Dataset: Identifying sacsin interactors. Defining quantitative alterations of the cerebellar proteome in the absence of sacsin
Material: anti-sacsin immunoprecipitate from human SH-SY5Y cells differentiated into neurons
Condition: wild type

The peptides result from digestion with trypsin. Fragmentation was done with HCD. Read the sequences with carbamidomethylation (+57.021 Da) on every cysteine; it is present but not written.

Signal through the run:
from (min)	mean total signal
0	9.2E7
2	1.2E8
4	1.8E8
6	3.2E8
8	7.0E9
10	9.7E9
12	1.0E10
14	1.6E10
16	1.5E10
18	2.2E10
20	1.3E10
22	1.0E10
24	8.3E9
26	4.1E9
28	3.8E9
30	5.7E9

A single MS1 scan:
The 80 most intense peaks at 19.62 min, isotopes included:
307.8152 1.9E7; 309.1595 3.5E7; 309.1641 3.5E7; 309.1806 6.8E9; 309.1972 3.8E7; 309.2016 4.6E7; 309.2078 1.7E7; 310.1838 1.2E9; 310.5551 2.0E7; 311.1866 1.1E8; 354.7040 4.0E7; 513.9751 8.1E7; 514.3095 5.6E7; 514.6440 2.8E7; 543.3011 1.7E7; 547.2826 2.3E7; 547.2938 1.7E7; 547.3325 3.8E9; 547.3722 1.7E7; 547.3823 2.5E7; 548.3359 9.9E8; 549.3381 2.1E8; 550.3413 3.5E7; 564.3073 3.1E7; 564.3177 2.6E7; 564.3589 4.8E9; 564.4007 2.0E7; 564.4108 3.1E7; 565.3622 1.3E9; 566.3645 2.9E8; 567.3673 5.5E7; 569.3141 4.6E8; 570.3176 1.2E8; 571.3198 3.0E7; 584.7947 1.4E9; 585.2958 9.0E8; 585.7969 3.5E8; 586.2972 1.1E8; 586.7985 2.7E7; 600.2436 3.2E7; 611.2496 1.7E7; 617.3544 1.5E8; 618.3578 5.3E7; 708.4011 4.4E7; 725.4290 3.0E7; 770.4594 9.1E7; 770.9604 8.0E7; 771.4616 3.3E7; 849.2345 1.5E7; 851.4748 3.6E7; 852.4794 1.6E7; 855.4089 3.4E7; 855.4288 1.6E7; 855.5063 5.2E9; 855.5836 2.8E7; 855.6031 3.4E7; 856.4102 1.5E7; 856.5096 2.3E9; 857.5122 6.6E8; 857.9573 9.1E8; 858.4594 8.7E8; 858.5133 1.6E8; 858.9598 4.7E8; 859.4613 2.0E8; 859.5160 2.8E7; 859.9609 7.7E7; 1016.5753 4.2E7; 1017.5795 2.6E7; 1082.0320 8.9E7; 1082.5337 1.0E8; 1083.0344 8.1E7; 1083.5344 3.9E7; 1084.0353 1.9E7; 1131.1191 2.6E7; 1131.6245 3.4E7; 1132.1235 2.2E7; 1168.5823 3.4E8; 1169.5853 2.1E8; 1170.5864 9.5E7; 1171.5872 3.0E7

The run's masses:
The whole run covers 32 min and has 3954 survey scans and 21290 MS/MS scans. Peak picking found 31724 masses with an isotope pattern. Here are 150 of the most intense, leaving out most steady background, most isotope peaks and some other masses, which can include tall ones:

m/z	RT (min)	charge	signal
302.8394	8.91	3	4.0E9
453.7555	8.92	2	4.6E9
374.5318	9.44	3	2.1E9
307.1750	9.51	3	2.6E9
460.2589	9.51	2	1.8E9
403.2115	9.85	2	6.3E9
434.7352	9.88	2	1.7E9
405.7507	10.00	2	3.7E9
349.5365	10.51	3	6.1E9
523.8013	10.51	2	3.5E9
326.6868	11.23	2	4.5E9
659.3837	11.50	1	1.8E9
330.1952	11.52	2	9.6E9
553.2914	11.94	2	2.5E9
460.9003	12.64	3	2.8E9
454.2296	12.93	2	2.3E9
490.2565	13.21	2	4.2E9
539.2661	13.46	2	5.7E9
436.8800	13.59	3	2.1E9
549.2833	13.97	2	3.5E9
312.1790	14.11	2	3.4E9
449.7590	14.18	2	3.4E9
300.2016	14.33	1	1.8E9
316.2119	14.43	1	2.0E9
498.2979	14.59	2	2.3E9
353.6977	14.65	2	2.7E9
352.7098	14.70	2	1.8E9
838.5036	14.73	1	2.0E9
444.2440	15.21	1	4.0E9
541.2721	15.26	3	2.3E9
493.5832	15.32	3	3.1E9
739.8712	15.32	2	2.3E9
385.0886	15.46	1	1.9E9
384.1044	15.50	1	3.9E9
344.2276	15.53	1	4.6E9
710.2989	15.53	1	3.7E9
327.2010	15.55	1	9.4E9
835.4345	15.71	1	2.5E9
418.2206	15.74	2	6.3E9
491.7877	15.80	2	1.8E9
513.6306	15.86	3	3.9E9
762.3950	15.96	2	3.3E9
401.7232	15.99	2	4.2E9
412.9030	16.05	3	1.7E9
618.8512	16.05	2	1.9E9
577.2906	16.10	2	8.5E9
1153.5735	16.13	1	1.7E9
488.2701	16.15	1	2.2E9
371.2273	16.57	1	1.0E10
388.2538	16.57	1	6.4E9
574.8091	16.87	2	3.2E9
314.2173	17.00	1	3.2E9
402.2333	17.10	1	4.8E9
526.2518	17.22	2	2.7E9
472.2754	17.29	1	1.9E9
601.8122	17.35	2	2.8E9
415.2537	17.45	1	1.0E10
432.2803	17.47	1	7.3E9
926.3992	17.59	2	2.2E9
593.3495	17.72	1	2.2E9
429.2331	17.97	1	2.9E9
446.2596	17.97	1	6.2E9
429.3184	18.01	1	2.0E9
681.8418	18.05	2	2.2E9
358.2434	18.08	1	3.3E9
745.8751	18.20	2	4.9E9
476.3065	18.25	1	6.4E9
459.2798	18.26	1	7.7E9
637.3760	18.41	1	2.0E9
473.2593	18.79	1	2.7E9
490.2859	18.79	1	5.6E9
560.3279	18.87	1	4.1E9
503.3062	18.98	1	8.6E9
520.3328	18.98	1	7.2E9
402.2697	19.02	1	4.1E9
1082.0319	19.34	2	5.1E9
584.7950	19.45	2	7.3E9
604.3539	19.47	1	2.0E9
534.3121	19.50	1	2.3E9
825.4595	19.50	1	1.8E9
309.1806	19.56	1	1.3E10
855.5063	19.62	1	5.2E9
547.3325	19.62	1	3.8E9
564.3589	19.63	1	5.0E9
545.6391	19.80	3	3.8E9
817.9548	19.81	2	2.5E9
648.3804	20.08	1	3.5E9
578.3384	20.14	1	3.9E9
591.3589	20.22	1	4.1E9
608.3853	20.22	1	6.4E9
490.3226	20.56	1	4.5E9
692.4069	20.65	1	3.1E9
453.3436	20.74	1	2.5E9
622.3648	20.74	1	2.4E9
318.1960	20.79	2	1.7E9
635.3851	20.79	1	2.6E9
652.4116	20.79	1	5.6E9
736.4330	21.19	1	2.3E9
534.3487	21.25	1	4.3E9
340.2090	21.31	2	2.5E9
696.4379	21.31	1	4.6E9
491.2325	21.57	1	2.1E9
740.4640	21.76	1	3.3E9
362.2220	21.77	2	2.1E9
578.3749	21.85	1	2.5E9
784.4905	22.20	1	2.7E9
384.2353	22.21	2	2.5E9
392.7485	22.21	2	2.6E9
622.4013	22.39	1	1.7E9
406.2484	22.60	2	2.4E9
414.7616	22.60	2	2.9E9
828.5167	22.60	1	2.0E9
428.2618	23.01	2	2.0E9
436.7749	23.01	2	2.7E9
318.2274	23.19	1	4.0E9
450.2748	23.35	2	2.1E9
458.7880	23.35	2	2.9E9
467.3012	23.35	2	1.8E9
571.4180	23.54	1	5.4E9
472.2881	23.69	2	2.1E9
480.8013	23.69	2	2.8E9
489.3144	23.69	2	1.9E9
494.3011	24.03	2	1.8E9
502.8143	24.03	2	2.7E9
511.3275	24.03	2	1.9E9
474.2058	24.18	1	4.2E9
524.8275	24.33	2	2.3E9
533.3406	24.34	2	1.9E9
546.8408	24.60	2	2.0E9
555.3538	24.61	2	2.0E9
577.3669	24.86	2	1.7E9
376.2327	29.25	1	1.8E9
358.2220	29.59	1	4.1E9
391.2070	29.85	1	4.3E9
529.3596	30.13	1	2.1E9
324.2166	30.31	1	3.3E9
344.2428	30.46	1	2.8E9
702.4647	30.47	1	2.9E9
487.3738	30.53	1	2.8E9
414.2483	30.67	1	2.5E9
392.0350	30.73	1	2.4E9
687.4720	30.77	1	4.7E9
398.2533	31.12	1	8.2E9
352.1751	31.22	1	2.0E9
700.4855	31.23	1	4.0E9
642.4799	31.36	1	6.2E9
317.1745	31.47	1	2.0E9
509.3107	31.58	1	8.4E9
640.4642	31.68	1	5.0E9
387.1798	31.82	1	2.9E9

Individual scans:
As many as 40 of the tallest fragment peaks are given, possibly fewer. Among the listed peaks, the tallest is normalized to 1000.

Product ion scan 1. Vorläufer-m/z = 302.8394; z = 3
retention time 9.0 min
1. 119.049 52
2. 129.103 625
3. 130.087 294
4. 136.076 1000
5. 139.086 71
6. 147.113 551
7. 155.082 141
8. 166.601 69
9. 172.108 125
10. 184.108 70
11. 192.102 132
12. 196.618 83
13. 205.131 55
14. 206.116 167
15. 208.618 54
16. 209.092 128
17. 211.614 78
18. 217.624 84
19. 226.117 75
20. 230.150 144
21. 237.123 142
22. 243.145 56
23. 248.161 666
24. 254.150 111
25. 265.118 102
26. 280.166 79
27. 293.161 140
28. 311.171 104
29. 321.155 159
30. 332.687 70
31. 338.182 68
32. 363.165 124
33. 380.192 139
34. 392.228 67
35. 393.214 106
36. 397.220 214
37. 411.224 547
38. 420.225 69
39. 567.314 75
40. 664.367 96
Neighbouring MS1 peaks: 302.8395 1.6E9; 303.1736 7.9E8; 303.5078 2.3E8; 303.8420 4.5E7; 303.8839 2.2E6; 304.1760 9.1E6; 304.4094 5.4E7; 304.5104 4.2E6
Peptide call: NKPGVYTK (firm, 99%)
From: Serine protease 1 (PRSS1, P00760, Bos taurus) (or a close relative), a common contaminant
Fragment annotation: 147.113 (y1+); 248.161 (y2+); 411.224 (y3+); 206.116 (y3++); 567.314 (y5+); 664.367 (y6+); 332.687 (y6++); 243.145 (b2+); 397.220 (b4+); 129.103 (y1-H2O+); 130.087 (y1-NH3+); 230.150 (y2-H2O+); 393.214 (y3-H2O+); 226.117 (b2-NH3+); 380.192 (b4-NH3+); 155.082 (internal PG); 237.123 (internal YT-CO); 254.150 (internal PGV); 265.118 (internal YT); 136.076 (imm Y)

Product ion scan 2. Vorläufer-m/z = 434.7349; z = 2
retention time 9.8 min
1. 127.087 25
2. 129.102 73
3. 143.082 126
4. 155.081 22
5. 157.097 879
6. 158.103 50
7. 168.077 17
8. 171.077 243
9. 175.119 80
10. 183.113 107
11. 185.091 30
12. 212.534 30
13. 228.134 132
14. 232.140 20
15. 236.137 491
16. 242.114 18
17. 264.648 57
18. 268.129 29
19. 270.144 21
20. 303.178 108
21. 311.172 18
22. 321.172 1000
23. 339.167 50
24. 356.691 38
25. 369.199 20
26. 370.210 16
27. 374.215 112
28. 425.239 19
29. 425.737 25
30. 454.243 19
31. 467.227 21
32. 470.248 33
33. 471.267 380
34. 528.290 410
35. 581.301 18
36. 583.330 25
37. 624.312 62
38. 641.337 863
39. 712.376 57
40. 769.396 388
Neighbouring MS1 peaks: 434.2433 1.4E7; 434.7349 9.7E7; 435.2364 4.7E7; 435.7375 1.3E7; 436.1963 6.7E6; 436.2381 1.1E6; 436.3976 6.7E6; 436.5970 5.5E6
Peptide call: VGAP[Oxidation]GPAGAR (good, 90%)
From: Collagen alpha-2(I) chain (COL1A2, P08123)
Fragment annotation: 175.119 (y1+); 303.178 (y3+); 374.215 (y4+); 471.267 (y5+); 236.137 (y5++); 528.290 (y6+); 264.648 (y6++); 641.337 (y7+); 321.172 (y7++); 712.376 (y8+); 356.691 (y8++); 769.396 (y9+); 157.097 (b2+); 228.134 (b3+); 454.243 (y5-NH3+); 624.312 (y7-NH3+); 129.102 (a2+); 127.087 (internal GP-CO); 143.082 (internal P[Oxidation]G-CO); 155.081 (internal GP); 171.077 (internal P[Oxidation]G); 185.091 (internal AP[Oxidation]); 242.114 (internal GAP[Oxidation]); 268.129 (internal P[Oxidation]GP); 339.167 (internal AP[Oxidation]GP); 467.227 (internal P[Oxidation]GPAGA); 158.103 (b2+ iso1)

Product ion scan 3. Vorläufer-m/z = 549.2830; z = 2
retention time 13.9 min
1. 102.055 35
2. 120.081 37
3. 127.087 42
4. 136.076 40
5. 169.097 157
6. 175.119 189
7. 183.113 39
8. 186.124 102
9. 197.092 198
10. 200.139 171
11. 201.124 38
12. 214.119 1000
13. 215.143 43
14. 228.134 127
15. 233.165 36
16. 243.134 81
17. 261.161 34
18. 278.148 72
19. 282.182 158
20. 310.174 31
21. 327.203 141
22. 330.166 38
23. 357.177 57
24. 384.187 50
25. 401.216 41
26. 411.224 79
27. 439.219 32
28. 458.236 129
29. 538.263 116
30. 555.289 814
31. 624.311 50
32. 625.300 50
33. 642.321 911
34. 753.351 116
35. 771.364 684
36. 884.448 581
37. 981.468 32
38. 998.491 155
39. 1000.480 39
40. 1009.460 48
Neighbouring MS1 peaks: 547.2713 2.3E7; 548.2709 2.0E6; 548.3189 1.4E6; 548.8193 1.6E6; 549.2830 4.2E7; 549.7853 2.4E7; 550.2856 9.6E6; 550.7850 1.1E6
Peptide call: VNLESPGPER (firm, 99%)
From: Neurosecretory protein VGF (VGF, O15240)
Fragment annotation: 175.119 (y1+); 401.216 (y3+); 458.236 (y4+); 555.289 (y5+); 278.148 (y5++); 642.321 (y6+); 771.364 (y7+); 884.448 (y8+); 998.491 (y9+); 214.119 (b2+); 327.203 (b3+); 384.187 (y3-NH3+); 538.263 (y5-NH3+); 624.311 (y6-H2O+); 625.300 (y6-NH3+); 753.351 (y7-H2O+); 981.468 (y9-NH3+); 197.092 (b2-NH3+); 310.174 (b3-NH3+); 439.219 (b4-NH3+); 186.124 (a2+); 200.139 (internal NL-CO); 228.134 (internal NL); 243.134 (internal LE); 330.166 (internal LES); 357.177 (internal NLE); 102.055 (imm E)

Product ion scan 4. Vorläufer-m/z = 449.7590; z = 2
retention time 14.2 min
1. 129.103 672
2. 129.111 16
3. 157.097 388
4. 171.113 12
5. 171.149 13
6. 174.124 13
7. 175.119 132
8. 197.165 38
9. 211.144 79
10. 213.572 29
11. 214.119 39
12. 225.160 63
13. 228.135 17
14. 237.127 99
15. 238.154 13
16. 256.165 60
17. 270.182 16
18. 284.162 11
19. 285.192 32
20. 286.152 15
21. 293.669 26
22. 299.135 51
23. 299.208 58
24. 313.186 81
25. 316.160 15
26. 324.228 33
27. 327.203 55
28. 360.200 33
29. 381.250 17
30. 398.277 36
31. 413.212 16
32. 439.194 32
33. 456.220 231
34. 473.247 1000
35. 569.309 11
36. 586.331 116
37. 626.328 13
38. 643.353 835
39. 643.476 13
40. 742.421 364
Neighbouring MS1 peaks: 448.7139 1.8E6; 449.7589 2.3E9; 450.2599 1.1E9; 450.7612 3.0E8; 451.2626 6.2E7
Peptide call: GVVGLP[Oxidation]GQR (good, 90%)
From: Collagen alpha-1(I) chain (COL1A1, P02452)
Fragment annotation: 175.119 (y1+); 360.200 (y3+); 473.247 (y4+); 237.127 (y4++); 586.331 (y5+); 293.669 (y5++); 643.353 (y6+); 742.421 (y7+); 157.097 (b2+); 256.165 (b3+); 313.186 (b4+); 286.152 (y2-NH3+); 456.220 (y4-NH3+); 569.309 (y5-NH3+); 626.328 (y6-NH3+); 238.154 (b3-H2O+); 129.103 (a2+); 285.192 (a4+); 171.113 (internal GL); 270.182 (internal VGL); 284.162 (internal GLP[Oxidation]); 299.135 (internal P[Oxidation]GQ)

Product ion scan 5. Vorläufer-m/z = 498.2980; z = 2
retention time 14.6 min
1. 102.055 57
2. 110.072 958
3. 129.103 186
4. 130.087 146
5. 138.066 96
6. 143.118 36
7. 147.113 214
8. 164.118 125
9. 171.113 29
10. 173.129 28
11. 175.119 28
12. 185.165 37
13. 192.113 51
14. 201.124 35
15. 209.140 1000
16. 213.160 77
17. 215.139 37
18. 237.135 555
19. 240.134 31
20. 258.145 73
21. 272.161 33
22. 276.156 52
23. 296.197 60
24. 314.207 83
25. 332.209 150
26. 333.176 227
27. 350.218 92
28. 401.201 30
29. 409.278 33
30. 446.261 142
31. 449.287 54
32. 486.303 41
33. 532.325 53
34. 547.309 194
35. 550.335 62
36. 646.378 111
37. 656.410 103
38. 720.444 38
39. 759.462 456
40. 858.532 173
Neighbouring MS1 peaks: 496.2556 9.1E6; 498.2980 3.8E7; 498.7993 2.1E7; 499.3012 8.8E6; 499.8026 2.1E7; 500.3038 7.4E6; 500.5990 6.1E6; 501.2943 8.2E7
Peptide call: HVLVTLGEK (firm, 99%)
From: Myosin light polypeptide 6 (MYL6, P60660)
Fragment annotation: 147.113 (y1+); 276.156 (y2+); 333.176 (y3+); 446.261 (y4+); 547.309 (y5+); 646.378 (y6+); 759.462 (y7+); 858.532 (y8+); 237.135 (b2+); 350.218 (b3+); 449.287 (b4+); 550.335 (b5+); 720.444 (b7+); 129.103 (y1-H2O+); 130.087 (y1-NH3+); 258.145 (y2-H2O+); 532.325 (b5-H2O+); 209.140 (a2+); 143.118 (internal LG-CO); 171.113 (internal LG); 173.129 (internal VT-CO); 185.165 (internal VL-CO); 201.124 (internal VT); 213.160 (internal VL); 215.139 (internal TL); 272.161 (internal TLG); 296.197 (internal LVT-H2O); 314.207 (internal LVT); 401.201 (internal TLGE); 102.055 (imm E); 110.072 (imm H)

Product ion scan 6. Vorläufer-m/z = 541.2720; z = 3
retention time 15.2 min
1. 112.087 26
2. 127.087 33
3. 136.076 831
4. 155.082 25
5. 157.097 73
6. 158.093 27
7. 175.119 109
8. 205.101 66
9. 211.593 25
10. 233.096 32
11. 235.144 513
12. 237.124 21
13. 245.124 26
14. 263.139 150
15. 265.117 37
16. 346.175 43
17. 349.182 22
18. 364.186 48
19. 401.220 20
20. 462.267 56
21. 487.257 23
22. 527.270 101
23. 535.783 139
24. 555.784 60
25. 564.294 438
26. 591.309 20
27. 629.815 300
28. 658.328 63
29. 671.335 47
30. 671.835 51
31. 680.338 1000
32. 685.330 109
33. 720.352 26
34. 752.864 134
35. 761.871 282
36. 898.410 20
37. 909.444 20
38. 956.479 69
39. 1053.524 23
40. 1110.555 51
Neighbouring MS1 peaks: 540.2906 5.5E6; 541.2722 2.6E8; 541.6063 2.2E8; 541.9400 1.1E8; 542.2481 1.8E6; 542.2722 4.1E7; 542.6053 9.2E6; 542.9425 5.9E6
Peptide call: VYTMGPPREELSSR (firm, 99%)
Fragment annotation: 175.119 (y1+); 349.182 (y3+); 462.267 (y4+); 591.309 (y5+); 720.352 (y6+); 487.257 (y8++); 535.783 (y9++); 564.294 (y10++); 629.815 (y11++); 680.338 (y12++); 761.871 (y13++); 263.139 (b2+); 364.186 (b3+); 158.093 (y1-NH3+); 956.479 (y8-NH3+); 1053.524 (y9-NH3+); 527.270 (y9-NH3++); 1110.555 (y10-NH3+); 555.784 (y10-NH3++); 671.335 (y12-H2O++); 752.864 (y13-H2O++); 346.175 (b3-H2O+); 235.144 (a2+); 127.087 (internal GP-CO); 155.082 (internal GP); 205.101 (internal TM-CO); 233.096 (internal TM); 237.124 (internal YT-CO); 265.117 (internal YT); 112.087 (imm R-NH3); 136.076 (imm Y); 671.835 (y12-H2O++ iso1)

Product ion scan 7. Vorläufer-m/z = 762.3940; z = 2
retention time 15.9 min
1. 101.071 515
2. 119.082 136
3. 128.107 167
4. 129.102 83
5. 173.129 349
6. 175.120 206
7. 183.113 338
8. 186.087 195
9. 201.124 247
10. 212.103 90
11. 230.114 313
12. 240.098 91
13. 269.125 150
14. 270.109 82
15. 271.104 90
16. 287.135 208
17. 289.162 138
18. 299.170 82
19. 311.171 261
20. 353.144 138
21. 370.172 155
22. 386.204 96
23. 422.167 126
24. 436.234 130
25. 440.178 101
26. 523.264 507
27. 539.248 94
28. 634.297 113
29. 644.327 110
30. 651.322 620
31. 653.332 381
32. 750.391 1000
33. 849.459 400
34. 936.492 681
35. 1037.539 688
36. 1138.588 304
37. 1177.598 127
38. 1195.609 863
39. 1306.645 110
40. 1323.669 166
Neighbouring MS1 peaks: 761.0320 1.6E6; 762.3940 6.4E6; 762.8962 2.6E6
Peptide call: VTQGTTSVVQSFNR (firm, 99%)
Fragment annotation: 175.120 (y1+); 289.162 (y2+); 436.234 (y3+); 523.264 (y4+); 651.322 (y5+); 750.391 (y6+); 849.459 (y7+); 936.492 (y8+); 1037.539 (y9+); 1138.588 (y10+); 1195.609 (y11+); 1323.669 (y12+); 201.124 (b2+); 386.204 (b4+); 634.297 (y5-NH3+); 1177.598 (y11-H2O+); 1306.645 (y12-NH3+); 653.332 (y12-H2O++); 183.113 (b2-H2O+); 311.171 (b3-H2O+); 173.129 (a2+); 186.087 (internal QG); 212.103 (internal TQ-H2O); 230.114 (internal TQ); 269.125 (internal TQG-H2O); 287.135 (internal TQG); 101.071 (imm Q)

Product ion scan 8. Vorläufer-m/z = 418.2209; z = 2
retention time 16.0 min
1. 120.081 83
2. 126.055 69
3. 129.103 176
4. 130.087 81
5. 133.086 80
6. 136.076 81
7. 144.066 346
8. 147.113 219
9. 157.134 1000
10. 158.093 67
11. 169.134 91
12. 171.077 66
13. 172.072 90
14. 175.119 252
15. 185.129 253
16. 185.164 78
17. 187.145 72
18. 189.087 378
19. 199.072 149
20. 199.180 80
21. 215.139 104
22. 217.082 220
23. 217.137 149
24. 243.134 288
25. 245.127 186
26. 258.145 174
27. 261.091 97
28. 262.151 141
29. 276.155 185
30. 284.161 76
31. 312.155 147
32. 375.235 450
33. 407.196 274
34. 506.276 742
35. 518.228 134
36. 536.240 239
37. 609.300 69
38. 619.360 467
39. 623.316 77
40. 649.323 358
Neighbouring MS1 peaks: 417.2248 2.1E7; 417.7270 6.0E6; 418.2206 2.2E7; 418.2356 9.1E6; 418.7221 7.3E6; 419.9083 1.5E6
Peptide call: DTLMISR (firm, 98%)
Fragment annotation: 175.119 (y1+); 262.151 (y2+); 375.235 (y3+); 506.276 (y4+); 619.360 (y5+); 217.082 (b2+); 158.093 (y1-NH3+); 245.127 (y2-NH3+); 199.072 (b2-H2O+); 312.155 (b3-H2O+); 189.087 (a2+)

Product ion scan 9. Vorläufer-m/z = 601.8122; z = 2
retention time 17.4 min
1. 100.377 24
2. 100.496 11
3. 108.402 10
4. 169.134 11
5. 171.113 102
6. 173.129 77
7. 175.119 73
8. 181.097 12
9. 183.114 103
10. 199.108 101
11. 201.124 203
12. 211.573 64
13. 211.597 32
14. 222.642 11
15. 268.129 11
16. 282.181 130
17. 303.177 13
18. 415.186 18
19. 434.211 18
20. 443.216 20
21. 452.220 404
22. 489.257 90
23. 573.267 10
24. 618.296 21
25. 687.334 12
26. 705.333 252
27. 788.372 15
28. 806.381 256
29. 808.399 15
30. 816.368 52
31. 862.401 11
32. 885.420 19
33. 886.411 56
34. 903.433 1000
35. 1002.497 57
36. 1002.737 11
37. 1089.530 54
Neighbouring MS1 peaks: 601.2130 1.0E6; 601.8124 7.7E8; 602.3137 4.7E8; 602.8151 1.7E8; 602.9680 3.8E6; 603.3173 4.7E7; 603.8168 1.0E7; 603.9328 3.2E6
Peptide call: LSVPTSEWQR (firm, 99%)
Fragment annotation: 175.119 (y1+); 303.177 (y2+); 489.257 (y3+); 618.296 (y4+); 705.333 (y5+); 806.381 (y6+); 903.433 (y7+); 452.220 (y7++); 1002.497 (y8+); 1089.530 (y9+); 201.124 (b2+); 788.372 (y6-H2O+); 885.420 (y7-H2O+); 886.411 (y7-NH3+); 443.216 (y7-H2O++); 183.114 (b2-H2O+); 282.181 (b3-H2O+); 173.129 (a2+); 171.113 (internal PT-CO); 181.097 (internal PT-H2O); 199.108 (internal PT)

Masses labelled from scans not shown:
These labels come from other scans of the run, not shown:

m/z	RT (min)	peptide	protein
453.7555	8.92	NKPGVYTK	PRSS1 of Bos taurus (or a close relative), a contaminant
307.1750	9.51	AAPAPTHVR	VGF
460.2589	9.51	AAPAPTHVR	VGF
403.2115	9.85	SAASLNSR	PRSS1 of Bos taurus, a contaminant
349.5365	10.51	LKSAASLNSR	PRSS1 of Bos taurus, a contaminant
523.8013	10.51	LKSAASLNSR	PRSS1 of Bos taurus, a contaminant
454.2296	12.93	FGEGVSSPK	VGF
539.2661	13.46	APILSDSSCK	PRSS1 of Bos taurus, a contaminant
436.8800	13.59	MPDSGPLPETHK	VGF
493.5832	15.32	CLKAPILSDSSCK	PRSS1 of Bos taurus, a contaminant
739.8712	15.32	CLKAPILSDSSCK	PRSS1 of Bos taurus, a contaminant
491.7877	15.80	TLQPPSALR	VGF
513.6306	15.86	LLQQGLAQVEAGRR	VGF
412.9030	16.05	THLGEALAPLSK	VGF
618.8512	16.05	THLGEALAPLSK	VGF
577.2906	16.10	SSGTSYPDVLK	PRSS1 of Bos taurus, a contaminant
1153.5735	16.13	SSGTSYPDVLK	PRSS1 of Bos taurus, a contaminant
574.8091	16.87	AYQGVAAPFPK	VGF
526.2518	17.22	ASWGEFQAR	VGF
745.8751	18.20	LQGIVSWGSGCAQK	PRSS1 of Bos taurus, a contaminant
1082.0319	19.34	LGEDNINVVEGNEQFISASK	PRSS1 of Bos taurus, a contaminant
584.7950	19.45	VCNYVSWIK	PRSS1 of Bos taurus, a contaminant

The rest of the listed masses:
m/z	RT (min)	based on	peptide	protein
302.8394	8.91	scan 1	NKPGVYTK	PRSS1 of Bos taurus (or a close relative), a contaminant
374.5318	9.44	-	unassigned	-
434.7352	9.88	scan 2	VGAP[Oxidation]GPAGAR	COL1A2
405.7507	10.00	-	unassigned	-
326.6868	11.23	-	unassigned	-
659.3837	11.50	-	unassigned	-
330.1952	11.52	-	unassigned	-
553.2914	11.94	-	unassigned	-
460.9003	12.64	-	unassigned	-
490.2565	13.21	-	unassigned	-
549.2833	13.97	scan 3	VNLESPGPER	VGF
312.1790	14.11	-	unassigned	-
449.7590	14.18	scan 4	GVVGLP[Oxidation]GQR	COL1A1
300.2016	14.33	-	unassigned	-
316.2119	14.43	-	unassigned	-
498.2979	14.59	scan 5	HVLVTLGEK	MYL6
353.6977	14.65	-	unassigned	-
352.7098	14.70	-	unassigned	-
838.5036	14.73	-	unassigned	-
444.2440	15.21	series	probably an ethoxylated polymer, in a series with steps of C2H4O	-
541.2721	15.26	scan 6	VYTMGPPREELSSR	-
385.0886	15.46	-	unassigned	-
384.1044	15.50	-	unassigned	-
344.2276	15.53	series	probably an ethoxylated polymer, in a series with steps of C2H4O	-
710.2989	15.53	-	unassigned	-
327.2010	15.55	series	probably an ethoxylated polymer, in a series with steps of C2H4O	-
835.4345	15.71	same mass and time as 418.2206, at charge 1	DTLMISR	-
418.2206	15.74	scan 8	DTLMISR	-
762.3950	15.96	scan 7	VTQGTTSVVQSFNR	-
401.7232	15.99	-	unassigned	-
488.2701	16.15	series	probably an ethoxylated polymer, in a series with steps of C2H4O	-
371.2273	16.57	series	probably an ethoxylated polymer, in a series with steps of C2H4O	-
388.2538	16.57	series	probably an ethoxylated polymer, in a series with steps of C2H4O	-
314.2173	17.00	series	probably an ethoxylated polymer, in a series with steps of C2H4O	-
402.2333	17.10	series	probably an ethoxylated polymer, in a series with steps of C2H4O	-
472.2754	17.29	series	probably an ethoxylated polymer, in a series with steps of C2H4O	-
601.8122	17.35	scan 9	LSVPTSEWQR	-
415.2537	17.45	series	probably an ethoxylated polymer, in a series with steps of C2H4O	-
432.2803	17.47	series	probably an ethoxylated polymer, in a series with steps of C2H4O	-
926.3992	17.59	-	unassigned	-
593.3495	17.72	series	probably an ethoxylated polymer, in a series with steps of C2H4O	-
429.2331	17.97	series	probably an ethoxylated polymer, in a series with steps of C2H4O	-
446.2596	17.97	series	probably an ethoxylated polymer, in a series with steps of C2H4O	-
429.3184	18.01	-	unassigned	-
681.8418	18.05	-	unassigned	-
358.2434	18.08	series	probably an ethoxylated polymer, in a series with steps of C2H4O	-
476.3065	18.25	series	probably an ethoxylated polymer, in a series with steps of C2H4O	-
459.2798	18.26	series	probably an ethoxylated polymer, in a series with steps of C2H4O	-
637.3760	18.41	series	probably an ethoxylated polymer, in a series with steps of C2H4O	-
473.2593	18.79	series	probably an ethoxylated polymer, in a series with steps of C2H4O	-
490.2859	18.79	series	probably an ethoxylated polymer, in a series with steps of C2H4O	-
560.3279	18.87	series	probably an ethoxylated polymer, in a series with steps of C2H4O	-
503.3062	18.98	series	probably an ethoxylated polymer, in a series with steps of C2H4O	-
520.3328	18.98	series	probably an ethoxylated polymer, in a series with steps of C2H4O	-
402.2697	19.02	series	probably an ethoxylated polymer, in a series with steps of C2H4O	-
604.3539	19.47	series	probably an ethoxylated polymer, in a series with steps of C2H4O	-
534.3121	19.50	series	probably an ethoxylated polymer, in a series with steps of C2H4O	-
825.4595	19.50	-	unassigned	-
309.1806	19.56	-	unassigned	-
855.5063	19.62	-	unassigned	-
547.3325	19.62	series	probably an ethoxylated polymer, in a series with steps of C2H4O	-
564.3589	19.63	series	probably an ethoxylated polymer, in a series with steps of C2H4O	-
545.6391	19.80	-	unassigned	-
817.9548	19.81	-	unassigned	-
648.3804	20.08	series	probably an ethoxylated polymer, in a series with steps of C2H4O	-
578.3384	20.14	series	probably an ethoxylated polymer, in a series with steps of C2H4O	-
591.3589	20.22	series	probably an ethoxylated polymer, in a series with steps of C2H4O	-
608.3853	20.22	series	probably an ethoxylated polymer, in a series with steps of C2H4O	-
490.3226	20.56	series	probably an ethoxylated polymer, in a series with steps of C2H4O	-
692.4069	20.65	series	probably an ethoxylated polymer, in a series with steps of C2H4O	-
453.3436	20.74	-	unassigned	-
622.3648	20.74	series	probably an ethoxylated polymer, in a series with steps of C2H4O	-
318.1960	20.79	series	probably an ethoxylated polymer, in a series with steps of C2H4O	-
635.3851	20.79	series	probably an ethoxylated polymer, in a series with steps of C2H4O	-
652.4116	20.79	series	probably an ethoxylated polymer, in a series with steps of C2H4O	-
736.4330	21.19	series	probably an ethoxylated polymer, in a series with steps of C2H4O	-
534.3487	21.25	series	probably an ethoxylated polymer, in a series with steps of C2H4O	-
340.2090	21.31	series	probably an ethoxylated polymer, in a series with steps of C2H4O	-
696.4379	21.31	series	probably an ethoxylated polymer, in a series with steps of C2H4O	-
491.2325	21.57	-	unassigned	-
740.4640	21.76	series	probably an ethoxylated polymer, in a series with steps of C2H4O	-
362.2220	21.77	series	probably an ethoxylated polymer, in a series with steps of C2H4O	-
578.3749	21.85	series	probably an ethoxylated polymer, in a series with steps of C2H4O	-
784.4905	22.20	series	probably an ethoxylated polymer, in a series with steps of C2H4O	-
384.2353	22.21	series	probably an ethoxylated polymer, in a series with steps of C2H4O	-
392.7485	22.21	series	probably an ethoxylated polymer, in a series with steps of C2H4O	-
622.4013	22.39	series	probably an ethoxylated polymer, in a series with steps of C2H4O	-
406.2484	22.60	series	probably an ethoxylated polymer, in a series with steps of C2H4O	-
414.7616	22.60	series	probably an ethoxylated polymer, in a series with steps of C2H4O	-
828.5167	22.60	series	probably an ethoxylated polymer, in a series with steps of C2H4O	-
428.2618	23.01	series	probably an ethoxylated polymer, in a series with steps of C2H4O	-
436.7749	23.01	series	probably an ethoxylated polymer, in a series with steps of C2H4O	-
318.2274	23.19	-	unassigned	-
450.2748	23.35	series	probably an ethoxylated polymer, in a series with steps of C2H4O	-
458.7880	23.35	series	probably an ethoxylated polymer, in a series with steps of C2H4O	-
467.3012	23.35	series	probably an ethoxylated polymer, in a series with steps of C2H4O	-
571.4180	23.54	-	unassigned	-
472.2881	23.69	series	probably an ethoxylated polymer, in a series with steps of C2H4O	-
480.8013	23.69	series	probably an ethoxylated polymer, in a series with steps of C2H4O	-
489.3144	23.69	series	probably an ethoxylated polymer, in a series with steps of C2H4O	-
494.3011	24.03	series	probably an ethoxylated polymer, in a series with steps of C2H4O	-
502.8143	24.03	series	probably an ethoxylated polymer, in a series with steps of C2H4O	-
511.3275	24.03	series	probably an ethoxylated polymer, in a series with steps of C2H4O	-
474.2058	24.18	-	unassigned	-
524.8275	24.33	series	probably an ethoxylated polymer, in a series with steps of C2H4O	-
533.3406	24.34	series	probably an ethoxylated polymer, in a series with steps of C2H4O	-
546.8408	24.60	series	probably an ethoxylated polymer, in a series with steps of C2H4O	-
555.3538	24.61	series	probably an ethoxylated polymer, in a series with steps of C2H4O	-
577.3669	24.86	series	probably an ethoxylated polymer, in a series with steps of C2H4O	-
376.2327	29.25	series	probably an ethoxylated polymer, in a series with steps of C2H4O	-
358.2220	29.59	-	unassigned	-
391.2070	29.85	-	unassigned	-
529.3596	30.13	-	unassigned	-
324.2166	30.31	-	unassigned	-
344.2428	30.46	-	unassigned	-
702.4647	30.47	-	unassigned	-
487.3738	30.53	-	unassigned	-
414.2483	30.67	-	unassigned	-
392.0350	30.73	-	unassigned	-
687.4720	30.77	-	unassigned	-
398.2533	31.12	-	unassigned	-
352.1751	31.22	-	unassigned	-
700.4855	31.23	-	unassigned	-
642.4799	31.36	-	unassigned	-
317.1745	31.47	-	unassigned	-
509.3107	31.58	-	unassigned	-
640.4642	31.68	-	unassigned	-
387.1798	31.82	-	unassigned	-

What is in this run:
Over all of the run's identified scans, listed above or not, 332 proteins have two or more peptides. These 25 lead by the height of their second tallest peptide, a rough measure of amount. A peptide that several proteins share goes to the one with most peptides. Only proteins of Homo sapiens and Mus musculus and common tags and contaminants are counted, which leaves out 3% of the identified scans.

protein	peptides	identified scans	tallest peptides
Serine protease 1 (PRSS1, P00760, Bos taurus), a common contaminant	40	256	8.5E9 7.3E9 6.3E9
Neurosecretory protein VGF (VGF, O15240)	57	277	3.9E9 3.5E9 3.2E9
Actin, cytoplasmic 2 (ACTG1, P63261)	28	79	1.6E9 1.5E9 1.3E9
Collagen alpha-1(I) chain (COL1A1, P02452)	46	170	3.4E9 1.4E9 1.3E9
Collagen alpha-2(I) chain (COL1A2, P08123)	18	39	1.7E9 1.4E9 8.6E8
Myosin light chain 6B (MYL6B, P14649)	13	25	2.2E9 1.2E9 3.9E8
Myosin-9 (MYH9, P35579)	187	404	1.5E9 1.1E9 9.5E8
Keratin, type I cytoskeletal 10 (KRT10, P13645), a common contaminant	45	73	1.5E9 1.1E9 8.9E8
Isoform 2 of Tropomyosin alpha-3 chain (TPM3, P06753-2) (or a close relative)	26	47	9.7E8 9.1E8 3.9E8
Keratin, type II cytoskeletal 1 (KRT1, P04264), a common contaminant	60	99	8.8E8 8.1E8 7.2E8
Myosin light polypeptide 6 (MYL6, P60660)	12	36	2.3E9 7.7E8 5.2E8
Vimentin (VIM, P08670)	51	95	6.0E8 5.5E8 4.7E8
Myosin-10 (MYH10, P35580)	142	252	1.3E9 5.3E8 5.2E8
Calmodulin-1 (CALM1, P0DP23)	9	27	1.2E9 5.0E8 4.4E8
Myosin regulatory light chain 12A (MYL12A, P19105) (or a close relative)	11	23	6.2E8 4.0E8 3.0E8
Keratin, type I cytoskeletal 9 (KRT9, P35527), a common contaminant	36	63	6.1E8 3.8E8 3.6E8
Tropomyosin alpha-4 chain (TPM4, P67936)	30	41	1.2E9 3.7E8 2.8E8
Rho GTPase-activating protein 36 (ARHGAP36, Q6ZRI8)	32	68	3.1E8 2.9E8 2.4E8
Drebrin (DBN1, Q16643)	22	38	4.7E8 2.9E8 1.7E8
Single-stranded DNA-binding protein, mitochondrial (SSBP1, Q04837)	11	18	2.9E8 2.8E8 1.1E8
Isoform 5 of Tropomyosin alpha-1 chain (TPM1, P09493-5) (or a close relative)	3	3	3.0E8 2.7E8 2.6E7
Collagen alpha-1(I) chain (Col1a1, P11087, Mus musculus)	5	19	1.6E9 2.5E8 1.4E8
V-type proton ATPase 116 kDa subunit a 1 (ATP6V0A1, Q93050)	33	51	3.7E8 2.2E8 1.6E8
Keratin, type II cytoskeletal 2 epidermal (KRT2, P35908), a common contaminant	36	43	3.4E8 2.1E8 2.0E8
Unconventional myosin-Ib (MYO1B, O43795)	51	78	3.2E8 2.0E8 1.2E8